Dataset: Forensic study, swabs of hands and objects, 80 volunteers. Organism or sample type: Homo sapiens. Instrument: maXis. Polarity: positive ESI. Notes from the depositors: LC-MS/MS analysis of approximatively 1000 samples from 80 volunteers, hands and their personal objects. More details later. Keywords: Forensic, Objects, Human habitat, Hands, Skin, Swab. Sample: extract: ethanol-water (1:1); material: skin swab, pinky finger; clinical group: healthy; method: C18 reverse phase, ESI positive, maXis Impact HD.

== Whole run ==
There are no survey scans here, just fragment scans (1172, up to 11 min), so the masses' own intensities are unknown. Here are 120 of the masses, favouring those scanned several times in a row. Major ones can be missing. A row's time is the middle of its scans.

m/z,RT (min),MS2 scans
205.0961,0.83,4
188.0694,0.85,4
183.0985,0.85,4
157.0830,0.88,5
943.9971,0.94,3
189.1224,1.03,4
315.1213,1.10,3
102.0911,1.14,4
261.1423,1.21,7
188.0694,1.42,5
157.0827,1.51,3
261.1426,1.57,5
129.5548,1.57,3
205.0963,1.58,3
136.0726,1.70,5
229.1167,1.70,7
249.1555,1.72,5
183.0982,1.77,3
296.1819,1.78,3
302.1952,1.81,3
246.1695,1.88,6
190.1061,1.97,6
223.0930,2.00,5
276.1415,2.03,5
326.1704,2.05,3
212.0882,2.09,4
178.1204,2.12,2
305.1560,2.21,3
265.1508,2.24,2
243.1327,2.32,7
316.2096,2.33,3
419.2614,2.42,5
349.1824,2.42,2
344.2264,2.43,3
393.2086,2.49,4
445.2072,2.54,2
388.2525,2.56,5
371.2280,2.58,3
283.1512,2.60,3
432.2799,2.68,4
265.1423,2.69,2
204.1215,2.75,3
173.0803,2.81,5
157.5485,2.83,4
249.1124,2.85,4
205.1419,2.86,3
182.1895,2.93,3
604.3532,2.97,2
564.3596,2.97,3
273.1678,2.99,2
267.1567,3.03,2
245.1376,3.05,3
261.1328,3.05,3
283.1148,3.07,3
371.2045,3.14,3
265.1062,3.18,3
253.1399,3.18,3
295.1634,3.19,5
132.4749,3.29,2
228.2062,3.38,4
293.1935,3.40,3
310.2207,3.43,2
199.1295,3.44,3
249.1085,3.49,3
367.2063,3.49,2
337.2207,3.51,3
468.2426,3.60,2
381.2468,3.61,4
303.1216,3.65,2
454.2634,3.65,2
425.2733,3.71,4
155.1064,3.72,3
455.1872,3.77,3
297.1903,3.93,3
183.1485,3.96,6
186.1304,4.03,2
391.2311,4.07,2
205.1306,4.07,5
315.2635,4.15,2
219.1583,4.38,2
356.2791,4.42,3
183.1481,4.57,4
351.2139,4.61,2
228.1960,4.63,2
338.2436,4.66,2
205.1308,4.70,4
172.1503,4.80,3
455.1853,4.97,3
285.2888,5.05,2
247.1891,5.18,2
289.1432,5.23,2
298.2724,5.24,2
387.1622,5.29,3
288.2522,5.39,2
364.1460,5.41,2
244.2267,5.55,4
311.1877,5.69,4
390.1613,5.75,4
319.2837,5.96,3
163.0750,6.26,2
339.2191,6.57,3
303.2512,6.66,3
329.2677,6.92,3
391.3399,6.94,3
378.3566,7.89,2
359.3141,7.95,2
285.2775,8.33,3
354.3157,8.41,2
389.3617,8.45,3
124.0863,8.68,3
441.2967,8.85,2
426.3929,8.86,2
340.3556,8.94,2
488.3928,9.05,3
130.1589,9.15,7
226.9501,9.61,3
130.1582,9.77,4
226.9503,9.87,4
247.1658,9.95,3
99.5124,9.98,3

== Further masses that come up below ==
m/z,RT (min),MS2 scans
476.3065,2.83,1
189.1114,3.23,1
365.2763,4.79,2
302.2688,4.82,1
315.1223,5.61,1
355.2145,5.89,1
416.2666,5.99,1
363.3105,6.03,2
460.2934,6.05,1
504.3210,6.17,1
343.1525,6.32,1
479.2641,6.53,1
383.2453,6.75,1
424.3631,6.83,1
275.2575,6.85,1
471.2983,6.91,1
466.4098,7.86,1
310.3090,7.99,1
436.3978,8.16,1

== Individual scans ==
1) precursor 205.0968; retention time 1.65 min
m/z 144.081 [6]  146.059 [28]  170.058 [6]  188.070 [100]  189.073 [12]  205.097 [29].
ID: Putatively Tryptophan (C11H12N2O2, [M+H]+): [nH]1cc(CC(N)C(=O)O)c2ccccc12 Could also be O=C(O)CNCc1c[nH]c2ccccc12. (Organoheterocyclic compounds > Indoles and derivatives).
Annotated peaks:
  144.081 = C10H10N+ loss of CH3NO2
  146.059 = C9H8NO+ loss of C2H5NO
  188.070 = C11H10NO2+ loss of NH3
  205.097 = C11H13N2O2+ (precursor)

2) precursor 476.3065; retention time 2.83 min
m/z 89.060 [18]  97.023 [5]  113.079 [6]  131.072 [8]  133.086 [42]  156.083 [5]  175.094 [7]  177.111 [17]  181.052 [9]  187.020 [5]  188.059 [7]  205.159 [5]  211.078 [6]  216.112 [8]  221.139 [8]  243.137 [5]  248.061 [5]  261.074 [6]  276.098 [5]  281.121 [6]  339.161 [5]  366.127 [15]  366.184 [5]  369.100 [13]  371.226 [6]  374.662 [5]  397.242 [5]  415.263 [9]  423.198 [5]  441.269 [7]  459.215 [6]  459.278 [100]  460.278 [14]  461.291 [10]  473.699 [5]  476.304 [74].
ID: [M+NH4]+ of C20H42O11, probably decaethylene glycol, OCCOCCOCCOCCOCCOCCOCCOCCOCCOCCO.
Possible structures for C20H42O11 [M+NH4]+ (probability):
  decaethylene glycol, OCCOCCOCCOCCOCCOCCOCCOCCOCCOCCO: 0.85
  something else: 0.15
Annotated peaks:
  89.060 = C4H9O2+ from *CCOCCO
  133.086 = C6H13O3+ from *CCOCCOCCO
  177.111 = C8H17O4+ from *CCOCCOCCOCCO
  205.159 = C14H21O+
  221.139 = C10H21O5+ from *CCOCCOCCOCCOCCO
  243.137 = C16H19O2+
  248.061 = C5H14NO10+
  371.226 = C16H35O9+ from *OCCOCCOCCOCCOCCOCCOCCOCCO
  397.242 = C18H37O9+ from *CCOCCOCCOCCOCCOCCOCCOCCOCCO
  441.269 = C20H41O10+ loss of H2O + NH3
  459.278 = C20H43O11+ loss of NH3
  476.304 = C20H46NO11+ (precursor)

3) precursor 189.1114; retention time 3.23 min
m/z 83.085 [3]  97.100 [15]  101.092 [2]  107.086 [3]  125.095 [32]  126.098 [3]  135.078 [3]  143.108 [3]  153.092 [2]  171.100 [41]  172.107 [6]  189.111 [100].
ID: [M+H]+ of Azelaic acid (C9H16O4); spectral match. O=C(O)CCCCCCCC(=O)O Lipid shorthand: FA 9:1;O2. Class: Lipids and lipid-like molecules > Fatty Acyls.
Annotated peaks:
  83.085 = C6H11+ loss of C3H6O4
  97.100 = C7H13+ loss of C2H4O4
  125.095 = C8H13O+ loss of CH2O2 + H2O
  153.092 = C9H13O2+ loss of 2 H2O
  171.100 = C9H15O3+ loss of H2O
  189.111 = C9H17O4+ (precursor)

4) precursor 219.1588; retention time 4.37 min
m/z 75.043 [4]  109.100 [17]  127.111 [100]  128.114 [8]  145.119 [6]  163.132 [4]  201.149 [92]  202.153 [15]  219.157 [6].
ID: Tentatively the lipid MG 8:0 (C11H22O4, [M+H]+).
Annotated peaks:
  75.043 = C3H7O2+ loss of C8H16O2
  109.100 = C8H13+
  127.111 = C8H15O+ loss of C3H8O3
  163.132 = C8H19O3+ loss of C3H4O
  201.149 = C11H21O3+ loss of H2O
  219.157 = C11H23O4+ (precursor)

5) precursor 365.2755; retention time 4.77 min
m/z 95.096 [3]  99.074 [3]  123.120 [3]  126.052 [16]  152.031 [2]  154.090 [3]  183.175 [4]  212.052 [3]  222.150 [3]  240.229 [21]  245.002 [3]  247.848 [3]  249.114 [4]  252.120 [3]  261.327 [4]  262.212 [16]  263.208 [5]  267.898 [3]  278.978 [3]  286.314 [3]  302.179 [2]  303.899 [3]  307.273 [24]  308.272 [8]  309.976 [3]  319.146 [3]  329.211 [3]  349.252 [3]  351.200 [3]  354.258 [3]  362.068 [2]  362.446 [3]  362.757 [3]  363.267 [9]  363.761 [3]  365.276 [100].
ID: [M+Na]+ of C19H38N2O3; a weak lead is Lauramidopropyl betaine, CCCCCCCCCCCC(=O)NCCC[N+](C)(C)CC(=O)[O-] or something close to it.

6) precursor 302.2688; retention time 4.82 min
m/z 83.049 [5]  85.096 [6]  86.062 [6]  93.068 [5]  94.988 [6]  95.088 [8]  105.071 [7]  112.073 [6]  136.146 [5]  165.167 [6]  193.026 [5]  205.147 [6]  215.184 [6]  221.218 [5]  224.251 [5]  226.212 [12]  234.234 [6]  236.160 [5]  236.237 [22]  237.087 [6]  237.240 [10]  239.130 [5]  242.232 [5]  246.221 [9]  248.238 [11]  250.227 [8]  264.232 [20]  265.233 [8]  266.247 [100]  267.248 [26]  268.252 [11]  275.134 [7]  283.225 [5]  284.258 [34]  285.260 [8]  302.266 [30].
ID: Tentatively the lipid SPB 17:1;O3 (C17H35NO3, [M+H]+).
Annotated peaks:
  83.049 = C5H7O+
  105.071 = C8H9+
  236.237 = C16H30N+
  248.238 = C17H30N+ loss of 3 H2O
  266.247 = C17H32NO+ loss of 2 H2O
  284.258 = C17H34NO2+ loss of H2O
  302.266 = C17H36NO3+ (precursor)

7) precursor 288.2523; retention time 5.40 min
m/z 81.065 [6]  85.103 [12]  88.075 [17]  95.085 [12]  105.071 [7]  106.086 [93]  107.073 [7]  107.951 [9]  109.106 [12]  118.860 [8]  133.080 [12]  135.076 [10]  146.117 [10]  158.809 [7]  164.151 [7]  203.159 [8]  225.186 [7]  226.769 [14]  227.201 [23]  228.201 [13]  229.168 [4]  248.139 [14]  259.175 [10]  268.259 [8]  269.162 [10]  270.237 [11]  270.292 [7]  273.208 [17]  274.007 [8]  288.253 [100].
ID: [M+H]+ of C16H33NO3; a weak lead is Lauryl diethanolamide, CCCCCCCCCCCC(=O)N(CCO)CCO or something close to it.
Annotated peaks:
  88.075 = C4H10NO+
  95.085 = C7H11+
  105.071 = C8H9+
  106.086 = C4H12NO2+ loss of C12H22O
  146.117 = C7H16NO2+ loss of C9H18O
  225.186 = C14H25O2+
  227.201 = C14H27O2+ loss of C2H7NO
  288.253 = C16H34NO3+ (precursor)

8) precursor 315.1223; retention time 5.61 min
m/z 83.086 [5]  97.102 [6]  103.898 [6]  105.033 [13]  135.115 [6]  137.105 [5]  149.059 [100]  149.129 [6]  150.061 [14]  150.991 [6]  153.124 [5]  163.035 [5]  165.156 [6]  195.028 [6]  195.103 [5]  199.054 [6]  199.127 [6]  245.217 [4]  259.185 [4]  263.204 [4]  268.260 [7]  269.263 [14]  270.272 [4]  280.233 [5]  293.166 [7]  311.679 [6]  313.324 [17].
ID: [M+H]+ of C18H18O5; a weak lead is Diethylene glycol dibenzoate, O=C(OCCOCCOC(=O)c1ccccc1)c1ccccc1 or something close to it.
Possible structures for C18H18O5 [M+H]+ (probability):
  Diethylene glycol dibenzoate, O=C(OCCOCCOC(=O)c1ccccc1)c1ccccc1: 0.43
  something else: 0.57
Annotated peaks:
  83.086 = C6H11+
  97.102 = C7H13+
  105.033 = C7H5O+
  149.059 = C9H9O2+ loss of C9H10O3
  195.028 = C9H7O5+ loss of C9H12

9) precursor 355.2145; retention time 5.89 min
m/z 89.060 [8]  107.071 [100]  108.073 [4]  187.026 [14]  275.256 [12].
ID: Likely 2-(2-dodecoxyethoxy)ethyl hydrogen sulfate, CCCCCCCCCCCCOCCOCCOS(=O)(=O)O or a close isomer (C16H34O6S, [M+H]+). Class: Organic sulfuric acids and derivatives.
Annotated peaks:
  89.060 = C4H9O2+
  107.071 = C4H11O3+
  187.026 = C4H11O6S+ loss of C12H24
  275.256 = C16H35O3+ loss of SO3

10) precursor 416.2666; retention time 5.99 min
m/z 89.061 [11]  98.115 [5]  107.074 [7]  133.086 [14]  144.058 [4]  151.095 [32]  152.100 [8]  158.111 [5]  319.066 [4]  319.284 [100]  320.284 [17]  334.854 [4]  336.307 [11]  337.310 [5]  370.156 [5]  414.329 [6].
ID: [M+NH4]+ of C18H38O7S; a weak lead is 2-[2-(2-dodecoxyethoxy)ethoxy]ethyl hydrogen sulfate, CCCCCCCCCCCCOCCOCCOCCOS(=O)(=O)O or something close to it.
Annotated peaks:
  133.086 = C6H13O3+
  151.095 = C6H15O4+
  319.284 = C18H39O4+ loss of H3NO3S

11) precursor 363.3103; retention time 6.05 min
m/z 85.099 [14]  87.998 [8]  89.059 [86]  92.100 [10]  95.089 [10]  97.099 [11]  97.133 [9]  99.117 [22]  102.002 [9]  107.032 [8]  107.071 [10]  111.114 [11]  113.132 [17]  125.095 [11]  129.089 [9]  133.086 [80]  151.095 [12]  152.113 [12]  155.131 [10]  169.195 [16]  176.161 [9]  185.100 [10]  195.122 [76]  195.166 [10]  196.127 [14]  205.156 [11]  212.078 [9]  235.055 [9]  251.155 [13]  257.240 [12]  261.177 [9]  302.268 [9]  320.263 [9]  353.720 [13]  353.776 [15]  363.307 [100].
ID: [M+H]+ of C20H42O5; a weak lead is 3,6,9,12-Tetraoxatetracosan-1-ol, CCCCCCCCCCCCOCCOCCOCCOCCO or something close to it. Class: Organooxygen compounds.
Possible structures for C20H42O5 [M+H]+ (probability):
  3,6,9,12-Tetraoxatetracosan-1-ol, CCCCCCCCCCCCOCCOCCOCCOCCO: 0.21
  2-[2-[2-[2-(3-ethyldecoxy)ethoxy]ethoxy]ethoxy]ethanol, CCCCCCCC(CC)CCOCCOCCOCCOCCO: 0.04
  2-[2-[2-[2-(3-methylundecoxy)ethoxy]ethoxy]ethoxy]ethanol, CCCCCCCCC(C)CCOCCOCCOCCOCCO: 0.04
  2-[2-[2-[2-(4-methylundecoxy)ethoxy]ethoxy]ethoxy]ethanol, CCCCCCCC(C)CCCOCCOCCOCCOCCO: 0.03
  something else: 0.68
Annotated peaks:
  99.117 = C7H15+
  107.071 = C4H11O3+
  113.132 = C8H17+
  125.095 = C8H13O+
  151.095 = C6H15O4+
  169.195 = C12H25+ loss of C8H18O5
  195.122 = C8H19O5+ loss of C12H24
  363.307 = C20H43O5+ (precursor)

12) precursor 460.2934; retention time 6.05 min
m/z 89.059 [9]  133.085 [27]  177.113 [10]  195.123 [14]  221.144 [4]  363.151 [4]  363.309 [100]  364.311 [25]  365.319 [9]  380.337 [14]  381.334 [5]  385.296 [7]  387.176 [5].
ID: [M+NH4]+ of C20H42O8S; a weak lead is CCCCCCCCCCCCOCCOCCOCCOCCOS(=O)(=O)O or something close to it. Class: Organic sulfuric acids and derivatives.
Annotated peaks:
  89.059 = C4H9O2+
  133.085 = C6H13O3+
  177.113 = C8H17O4+
  195.123 = C8H19O5+
  363.309 = C20H43O5+ loss of H3NO3S

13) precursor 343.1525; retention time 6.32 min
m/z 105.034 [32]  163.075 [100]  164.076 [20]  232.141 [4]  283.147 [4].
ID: [M+H]+ of C20H22O5; a weak lead is Di(propylene glycol) dibenzoate, CC(COCC(C)OC(=O)c1ccccc1)OC(=O)c1ccccc1 or something close to it. A better scan would help confirm this.
Possible structures for C20H22O5 [M+H]+ (probability):
  Di(propylene glycol) dibenzoate, CC(COCC(C)OC(=O)c1ccccc1)OC(=O)c1ccccc1: 0.49
  2-(2-benzoyloxypropoxy)propyl benzoate, CC(COC(=O)c1ccccc1)OCC(C)OC(=O)c1ccccc1: 0.07
  3-(3-benzoyloxypropoxy)propyl benzoate, O=C(OCCCOCCCOC(=O)c1ccccc1)c1ccccc1: 0.06
  something else: 0.38
Annotated peaks:
  105.034 = C7H5O+
  163.075 = C10H11O2+ loss of C10H12O3

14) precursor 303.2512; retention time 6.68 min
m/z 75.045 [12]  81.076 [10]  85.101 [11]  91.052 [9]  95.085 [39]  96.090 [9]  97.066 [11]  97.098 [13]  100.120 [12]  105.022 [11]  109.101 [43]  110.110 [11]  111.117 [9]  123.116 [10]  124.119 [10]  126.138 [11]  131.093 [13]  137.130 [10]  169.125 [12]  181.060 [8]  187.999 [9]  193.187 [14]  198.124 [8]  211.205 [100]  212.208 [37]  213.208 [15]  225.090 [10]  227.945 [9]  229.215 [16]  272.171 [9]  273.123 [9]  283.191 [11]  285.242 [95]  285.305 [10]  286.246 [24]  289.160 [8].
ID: Likely the lipid MG 14:0 (C17H34O4, [M+H]+).
Annotated peaks:
  75.045 = C3H7O2+
  85.101 = C6H13+
  95.085 = C7H11+
  109.101 = C8H13+
  111.117 = C8H15+ loss of C9H20O4
  123.116 = C9H15+
  211.205 = C14H27O+ loss of C3H8O3
  229.215 = C14H29O2+ loss of C3H6O2
  285.242 = C17H33O3+ loss of H2O

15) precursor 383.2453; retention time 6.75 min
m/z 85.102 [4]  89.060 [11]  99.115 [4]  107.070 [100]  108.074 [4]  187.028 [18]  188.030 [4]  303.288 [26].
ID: Likely 2-(2-tetradecoxyethoxy)ethyl hydrogen sulfate, CCCCCCCCCCCCCCOCCOCCOS(=O)(=O)O or a close isomer (C18H38O6S, [M+H]+). Class: Organic sulfuric acids and derivatives.
Annotated peaks:
  85.102 = C6H13+
  89.060 = C4H9O2+
  107.070 = C4H11O3+
  303.288 = C18H39O3+ loss of SO3

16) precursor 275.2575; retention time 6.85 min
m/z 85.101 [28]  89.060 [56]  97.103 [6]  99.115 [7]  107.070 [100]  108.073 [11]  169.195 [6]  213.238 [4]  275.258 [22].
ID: Likely 2-(2-dodecoxyethoxy)ethanol, CCCCCCCCCCCCOCCOCCO or a close isomer (C16H34O3, [M+H]+). Class: Organooxygen compounds.
Annotated peaks:
  85.101 = C6H13+ loss of C10H22O3
  107.070 = C4H11O3+ loss of C12H24
  169.195 = C12H25+ loss of C4H10O3
  275.258 = C16H35O3+ (precursor)

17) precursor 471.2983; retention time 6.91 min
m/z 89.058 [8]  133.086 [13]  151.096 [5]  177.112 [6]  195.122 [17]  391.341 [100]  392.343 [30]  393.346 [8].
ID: [M+H]+ of C22H46O8S; a weak lead is CCCCCCCCCCCCCCOCCOCCOCCOCCOS(=O)(=O)O or something close to it.
Annotated peaks:
  89.058 = C4H9O2+
  133.086 = C6H13O3+
  151.096 = C6H15O4+
  177.112 = C8H17O4+
  195.122 = C8H19O5+
  391.341 = C22H47O5+ loss of SO3

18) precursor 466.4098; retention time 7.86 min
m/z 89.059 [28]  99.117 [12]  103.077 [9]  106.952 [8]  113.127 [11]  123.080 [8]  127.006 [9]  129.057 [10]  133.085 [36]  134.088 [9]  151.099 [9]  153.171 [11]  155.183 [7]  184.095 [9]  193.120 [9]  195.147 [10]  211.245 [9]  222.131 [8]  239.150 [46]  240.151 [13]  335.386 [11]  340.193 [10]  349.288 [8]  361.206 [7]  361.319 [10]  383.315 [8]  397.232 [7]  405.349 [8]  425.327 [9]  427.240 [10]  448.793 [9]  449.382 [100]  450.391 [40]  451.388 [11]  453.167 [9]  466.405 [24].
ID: [M+NH4]+ of C25H52O6; a weak lead is CCCCCCCCCCCCCCCOCCOCCOCCOCCOCCO or something close to it. A better scan would help confirm this.
Annotated peaks:
  99.117 = C7H15+
  123.080 = C8H11O+
  449.382 = C25H53O6+ loss of NH3
  466.405 = C25H56NO6+ (precursor)

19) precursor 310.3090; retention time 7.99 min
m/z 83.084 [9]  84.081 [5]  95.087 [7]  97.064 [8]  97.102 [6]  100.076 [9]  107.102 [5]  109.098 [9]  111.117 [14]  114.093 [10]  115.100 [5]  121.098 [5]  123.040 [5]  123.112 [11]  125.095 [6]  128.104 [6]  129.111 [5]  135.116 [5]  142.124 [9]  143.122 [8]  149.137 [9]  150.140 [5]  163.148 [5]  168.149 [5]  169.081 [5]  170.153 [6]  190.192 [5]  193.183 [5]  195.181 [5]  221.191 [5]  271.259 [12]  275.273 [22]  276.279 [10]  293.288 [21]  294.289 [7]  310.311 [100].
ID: Likely the lipid FA 20:1 amide (C20H39NO, [M+H]+).

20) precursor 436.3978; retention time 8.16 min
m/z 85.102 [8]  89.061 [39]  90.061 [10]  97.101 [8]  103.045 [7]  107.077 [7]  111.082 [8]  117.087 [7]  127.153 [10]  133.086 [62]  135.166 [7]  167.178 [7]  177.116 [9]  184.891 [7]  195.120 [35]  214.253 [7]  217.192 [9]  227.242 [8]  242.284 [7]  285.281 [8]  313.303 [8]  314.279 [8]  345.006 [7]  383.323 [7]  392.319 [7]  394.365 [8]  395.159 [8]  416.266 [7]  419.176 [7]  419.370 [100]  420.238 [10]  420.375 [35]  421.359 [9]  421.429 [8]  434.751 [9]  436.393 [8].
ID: [M+NH4]+ of C24H50O5; a weak lead is 2-[2-[2-(2-hexadecoxyethoxy)ethoxy]ethoxy]ethanol, CCCCCCCCCCCCCCCCOCCOCCOCCOCCO or something close to it.
Annotated peaks:
  85.102 = C6H13+
  97.101 = C7H13+
  167.178 = C12H23+
  214.253 = C14H32N+
  242.284 = C16H36N+ loss of C8H18O5
  419.370 = C24H51O5+ loss of NH3
  436.393 = C24H54NO5+ (precursor)

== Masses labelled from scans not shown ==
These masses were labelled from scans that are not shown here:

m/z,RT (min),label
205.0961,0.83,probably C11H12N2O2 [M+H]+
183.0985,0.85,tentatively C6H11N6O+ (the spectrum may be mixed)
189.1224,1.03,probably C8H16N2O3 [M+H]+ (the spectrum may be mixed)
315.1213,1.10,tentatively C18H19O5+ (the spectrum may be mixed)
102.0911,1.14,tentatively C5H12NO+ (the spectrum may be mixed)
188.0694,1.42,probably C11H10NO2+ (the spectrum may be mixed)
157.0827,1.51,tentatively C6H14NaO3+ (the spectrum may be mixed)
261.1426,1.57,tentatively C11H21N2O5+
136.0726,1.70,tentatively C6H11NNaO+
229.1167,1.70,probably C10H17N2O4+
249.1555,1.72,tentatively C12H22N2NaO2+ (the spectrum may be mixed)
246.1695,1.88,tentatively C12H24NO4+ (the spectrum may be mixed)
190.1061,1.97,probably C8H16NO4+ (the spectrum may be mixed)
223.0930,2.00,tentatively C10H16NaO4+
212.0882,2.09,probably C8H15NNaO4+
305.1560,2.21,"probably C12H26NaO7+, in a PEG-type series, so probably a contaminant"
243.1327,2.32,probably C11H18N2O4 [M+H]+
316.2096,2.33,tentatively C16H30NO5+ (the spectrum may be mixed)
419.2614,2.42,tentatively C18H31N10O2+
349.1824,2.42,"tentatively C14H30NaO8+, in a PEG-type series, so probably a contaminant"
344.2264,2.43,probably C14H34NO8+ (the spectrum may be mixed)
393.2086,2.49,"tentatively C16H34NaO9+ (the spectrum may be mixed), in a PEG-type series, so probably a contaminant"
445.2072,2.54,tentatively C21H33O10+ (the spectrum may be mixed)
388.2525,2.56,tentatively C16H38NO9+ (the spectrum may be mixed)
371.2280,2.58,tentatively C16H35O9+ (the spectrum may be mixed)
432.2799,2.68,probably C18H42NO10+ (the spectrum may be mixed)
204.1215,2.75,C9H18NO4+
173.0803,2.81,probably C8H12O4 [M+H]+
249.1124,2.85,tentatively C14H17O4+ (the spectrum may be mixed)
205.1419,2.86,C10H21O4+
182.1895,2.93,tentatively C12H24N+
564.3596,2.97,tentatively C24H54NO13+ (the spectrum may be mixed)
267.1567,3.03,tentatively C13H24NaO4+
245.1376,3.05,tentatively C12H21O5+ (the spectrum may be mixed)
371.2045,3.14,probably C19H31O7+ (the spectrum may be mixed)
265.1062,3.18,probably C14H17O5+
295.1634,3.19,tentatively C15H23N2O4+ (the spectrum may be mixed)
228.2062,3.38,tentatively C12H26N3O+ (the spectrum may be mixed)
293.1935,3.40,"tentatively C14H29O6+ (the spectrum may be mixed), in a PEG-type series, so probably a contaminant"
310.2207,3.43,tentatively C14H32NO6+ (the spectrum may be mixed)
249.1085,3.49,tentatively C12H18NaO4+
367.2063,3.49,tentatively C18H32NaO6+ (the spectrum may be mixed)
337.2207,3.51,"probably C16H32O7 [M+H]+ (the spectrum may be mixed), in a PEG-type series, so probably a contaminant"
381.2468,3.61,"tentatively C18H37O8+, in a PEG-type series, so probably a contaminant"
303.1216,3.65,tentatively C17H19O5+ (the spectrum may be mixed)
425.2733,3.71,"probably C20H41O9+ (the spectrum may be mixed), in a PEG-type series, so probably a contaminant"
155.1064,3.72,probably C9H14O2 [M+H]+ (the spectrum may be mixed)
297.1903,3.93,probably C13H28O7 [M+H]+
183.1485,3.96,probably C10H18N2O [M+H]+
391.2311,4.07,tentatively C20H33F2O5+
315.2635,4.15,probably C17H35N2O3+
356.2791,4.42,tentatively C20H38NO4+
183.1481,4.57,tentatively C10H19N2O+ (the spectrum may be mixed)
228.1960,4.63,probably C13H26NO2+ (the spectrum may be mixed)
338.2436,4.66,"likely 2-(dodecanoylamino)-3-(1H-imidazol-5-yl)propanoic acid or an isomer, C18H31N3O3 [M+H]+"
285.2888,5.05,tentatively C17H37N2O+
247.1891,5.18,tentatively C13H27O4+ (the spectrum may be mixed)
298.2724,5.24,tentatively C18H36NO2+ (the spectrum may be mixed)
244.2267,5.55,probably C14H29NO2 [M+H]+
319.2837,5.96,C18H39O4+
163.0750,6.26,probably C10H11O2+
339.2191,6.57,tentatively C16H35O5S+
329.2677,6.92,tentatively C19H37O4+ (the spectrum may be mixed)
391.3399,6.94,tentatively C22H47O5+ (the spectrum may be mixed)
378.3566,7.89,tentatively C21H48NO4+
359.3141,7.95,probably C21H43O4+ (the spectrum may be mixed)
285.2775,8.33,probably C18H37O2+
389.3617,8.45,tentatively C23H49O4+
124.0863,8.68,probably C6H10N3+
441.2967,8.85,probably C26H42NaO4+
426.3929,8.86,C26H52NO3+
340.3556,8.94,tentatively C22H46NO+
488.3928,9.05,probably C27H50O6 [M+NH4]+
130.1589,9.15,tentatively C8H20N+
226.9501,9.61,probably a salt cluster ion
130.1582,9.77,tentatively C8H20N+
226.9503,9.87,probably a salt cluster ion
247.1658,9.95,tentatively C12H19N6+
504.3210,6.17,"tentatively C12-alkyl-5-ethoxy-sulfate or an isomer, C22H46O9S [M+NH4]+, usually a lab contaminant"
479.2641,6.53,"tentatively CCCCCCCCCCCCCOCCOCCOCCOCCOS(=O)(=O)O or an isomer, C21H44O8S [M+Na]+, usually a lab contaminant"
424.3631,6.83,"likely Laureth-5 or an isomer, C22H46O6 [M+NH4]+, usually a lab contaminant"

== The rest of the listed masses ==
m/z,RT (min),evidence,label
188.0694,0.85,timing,probably [M+H-NH3]+ of the molecule that gives 205.0961 (C11H12N2O2)
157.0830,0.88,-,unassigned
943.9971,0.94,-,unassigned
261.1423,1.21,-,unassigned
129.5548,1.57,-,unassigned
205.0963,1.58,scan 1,"putatively Tryptophan or an isomer, C11H12N2O2 [M+H]+"
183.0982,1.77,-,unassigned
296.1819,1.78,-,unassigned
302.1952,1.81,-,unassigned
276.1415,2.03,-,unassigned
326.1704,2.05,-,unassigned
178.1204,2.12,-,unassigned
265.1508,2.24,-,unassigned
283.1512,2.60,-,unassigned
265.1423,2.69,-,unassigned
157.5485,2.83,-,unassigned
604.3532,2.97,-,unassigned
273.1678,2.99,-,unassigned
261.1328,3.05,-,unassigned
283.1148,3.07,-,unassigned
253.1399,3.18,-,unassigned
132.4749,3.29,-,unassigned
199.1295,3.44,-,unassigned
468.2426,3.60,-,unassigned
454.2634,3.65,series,"likely an ethoxylated polymer, one of a series with steps of C2H4O"
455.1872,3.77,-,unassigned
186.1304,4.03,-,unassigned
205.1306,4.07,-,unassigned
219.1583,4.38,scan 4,"tentatively MG 8:0, C11H22O4 [M+H]+"
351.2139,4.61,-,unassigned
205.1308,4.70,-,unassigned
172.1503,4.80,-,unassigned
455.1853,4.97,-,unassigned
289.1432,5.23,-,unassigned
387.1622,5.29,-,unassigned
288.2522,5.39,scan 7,"tentatively Lauryl diethanolamide or an isomer, C16H33NO3 [M+H]+, usually a lab contaminant"
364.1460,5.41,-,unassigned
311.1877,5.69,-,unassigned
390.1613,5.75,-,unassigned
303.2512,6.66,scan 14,"likely MG 14:0, C17H34O4 [M+H]+"
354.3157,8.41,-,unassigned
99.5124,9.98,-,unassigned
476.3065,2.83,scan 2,"likely decaethylene glycol, C20H42O11 [M+NH4]+, usually a lab contaminant"
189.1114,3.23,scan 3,"putatively Azelaic acid, C9H16O4 [M+H]+"
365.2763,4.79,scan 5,"tentatively Lauramidopropyl betaine or an isomer, C19H38N2O3 [M+Na]+, usually a lab contaminant"
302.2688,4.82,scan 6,"tentatively SPB 17:1;O3, C17H35NO3 [M+H]+"
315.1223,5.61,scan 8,"tentatively Diethylene glycol dibenzoate or an isomer, C18H18O5 [M+H]+, usually a lab contaminant"
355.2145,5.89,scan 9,"likely 2-(2-dodecoxyethoxy)ethyl hydrogen sulfate or an isomer, C16H34O6S [M+H]+, usually a lab contaminant"
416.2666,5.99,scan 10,"tentatively 2-[2-(2-dodecoxyethoxy)ethoxy]ethyl hydrogen sulfate or an isomer, C18H38O7S [M+NH4]+, usually a lab contaminant"
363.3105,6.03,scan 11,"tentatively 3,6,9,12-Tetraoxatetracosan-1-ol or an isomer, C20H42O5 [M+H]+, usually a lab contaminant"
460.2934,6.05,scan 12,"tentatively CCCCCCCCCCCCOCCOCCOCCOCCOS(=O)(=O)O or an isomer, C20H42O8S [M+NH4]+, usually a lab contaminant"
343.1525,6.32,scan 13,"tentatively Di(propylene glycol) dibenzoate or an isomer, C20H22O5 [M+H]+, usually a lab contaminant"
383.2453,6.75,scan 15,"likely 2-(2-tetradecoxyethoxy)ethyl hydrogen sulfate or an isomer, C18H38O6S [M+H]+, usually a lab contaminant"
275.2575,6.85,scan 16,"likely 2-(2-dodecoxyethoxy)ethanol or an isomer, C16H34O3 [M+H]+, usually a lab contaminant"
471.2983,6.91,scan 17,"tentatively CCCCCCCCCCCCCCOCCOCCOCCOCCOS(=O)(=O)O or an isomer, C22H46O8S [M+H]+, usually a lab contaminant"
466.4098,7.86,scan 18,"tentatively CCCCCCCCCCCCCCCOCCOCCOCCOCCOCCO or an isomer, C25H52O6 [M+NH4]+, usually a lab contaminant"
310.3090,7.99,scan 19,"likely FA 20:1 amide, C20H39NO [M+H]+"
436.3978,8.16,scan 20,"tentatively 2-[2-[2-(2-hexadecoxyethoxy)ethoxy]ethoxy]ethanol or an isomer, C24H50O5 [M+NH4]+, usually a lab contaminant"

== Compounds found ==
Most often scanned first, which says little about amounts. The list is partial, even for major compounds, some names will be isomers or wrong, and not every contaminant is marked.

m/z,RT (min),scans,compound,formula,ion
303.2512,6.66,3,likely MG 14:0,C17H34O4,[M+H]+
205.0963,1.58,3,putatively Tryptophan or an isomer,C11H12N2O2,[M+H]+
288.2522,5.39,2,"tentatively Lauryl diethanolamide or an isomer, usually a lab contaminant",C16H33NO3,[M+H]+
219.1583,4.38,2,tentatively MG 8:0,C11H22O4,[M+H]+
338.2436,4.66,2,likely 2-(dodecanoylamino)-3-(1H-imidazol-5-yl)propanoic acid or an isomer,C18H31N3O3,[M+H]+
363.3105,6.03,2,"tentatively 3,6,9,12-Tetraoxatetracosan-1-ol or an isomer, usually a lab contaminant",C20H42O5,[M+H]+
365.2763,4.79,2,"tentatively Lauramidopropyl betaine or an isomer, usually a lab contaminant",C19H38N2O3,[M+Na]+
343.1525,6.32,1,"tentatively Di(propylene glycol) dibenzoate or an isomer, usually a lab contaminant",C20H22O5,[M+H]+
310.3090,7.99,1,likely FA 20:1 amide,C20H39NO,[M+H]+
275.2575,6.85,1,"likely 2-(2-dodecoxyethoxy)ethanol or an isomer, usually a lab contaminant",C16H34O3,[M+H]+
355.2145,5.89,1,"likely 2-(2-dodecoxyethoxy)ethyl hydrogen sulfate or an isomer, usually a lab contaminant",C16H34O6S,[M+H]+
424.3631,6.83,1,"likely Laureth-5 or an isomer, usually a lab contaminant",C22H46O6,[M+NH4]+
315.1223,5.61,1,"tentatively Diethylene glycol dibenzoate or an isomer, usually a lab contaminant",C18H18O5,[M+H]+
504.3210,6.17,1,"tentatively C12-alkyl-5-ethoxy-sulfate or an isomer, usually a lab contaminant",C22H46O9S,[M+NH4]+
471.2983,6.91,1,"tentatively CCCCCCCCCCCCCCOCCOCCOCCOCCOS(=O)(=O)O or an isomer, usually a lab contaminant",C22H46O8S,[M+H]+
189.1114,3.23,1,putatively Azelaic acid,C9H16O4,[M+H]+
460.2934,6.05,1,"tentatively CCCCCCCCCCCCOCCOCCOCCOCCOS(=O)(=O)O or an isomer, usually a lab contaminant",C20H42O8S,[M+NH4]+
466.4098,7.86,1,"tentatively CCCCCCCCCCCCCCCOCCOCCOCCOCCOCCO or an isomer, usually a lab contaminant",C25H52O6,[M+NH4]+
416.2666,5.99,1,"tentatively 2-[2-(2-dodecoxyethoxy)ethoxy]ethyl hydrogen sulfate or an isomer, usually a lab contaminant",C18H38O7S,[M+NH4]+
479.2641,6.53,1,"tentatively CCCCCCCCCCCCCOCCOCCOCCOCCOS(=O)(=O)O or an isomer, usually a lab contaminant",C21H44O8S,[M+Na]+
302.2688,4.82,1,tentatively SPB 17:1;O3,C17H35NO3,[M+H]+
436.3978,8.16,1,"tentatively 2-[2-[2-(2-hexadecoxyethoxy)ethoxy]ethoxy]ethanol or an isomer, usually a lab contaminant",C24H50O5,[M+NH4]+
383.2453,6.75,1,"likely 2-(2-tetradecoxyethoxy)ethyl hydrogen sulfate or an isomer, usually a lab contaminant",C18H38O6S,[M+H]+
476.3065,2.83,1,"likely decaethylene glycol, usually a lab contaminant",C20H42O11,[M+NH4]+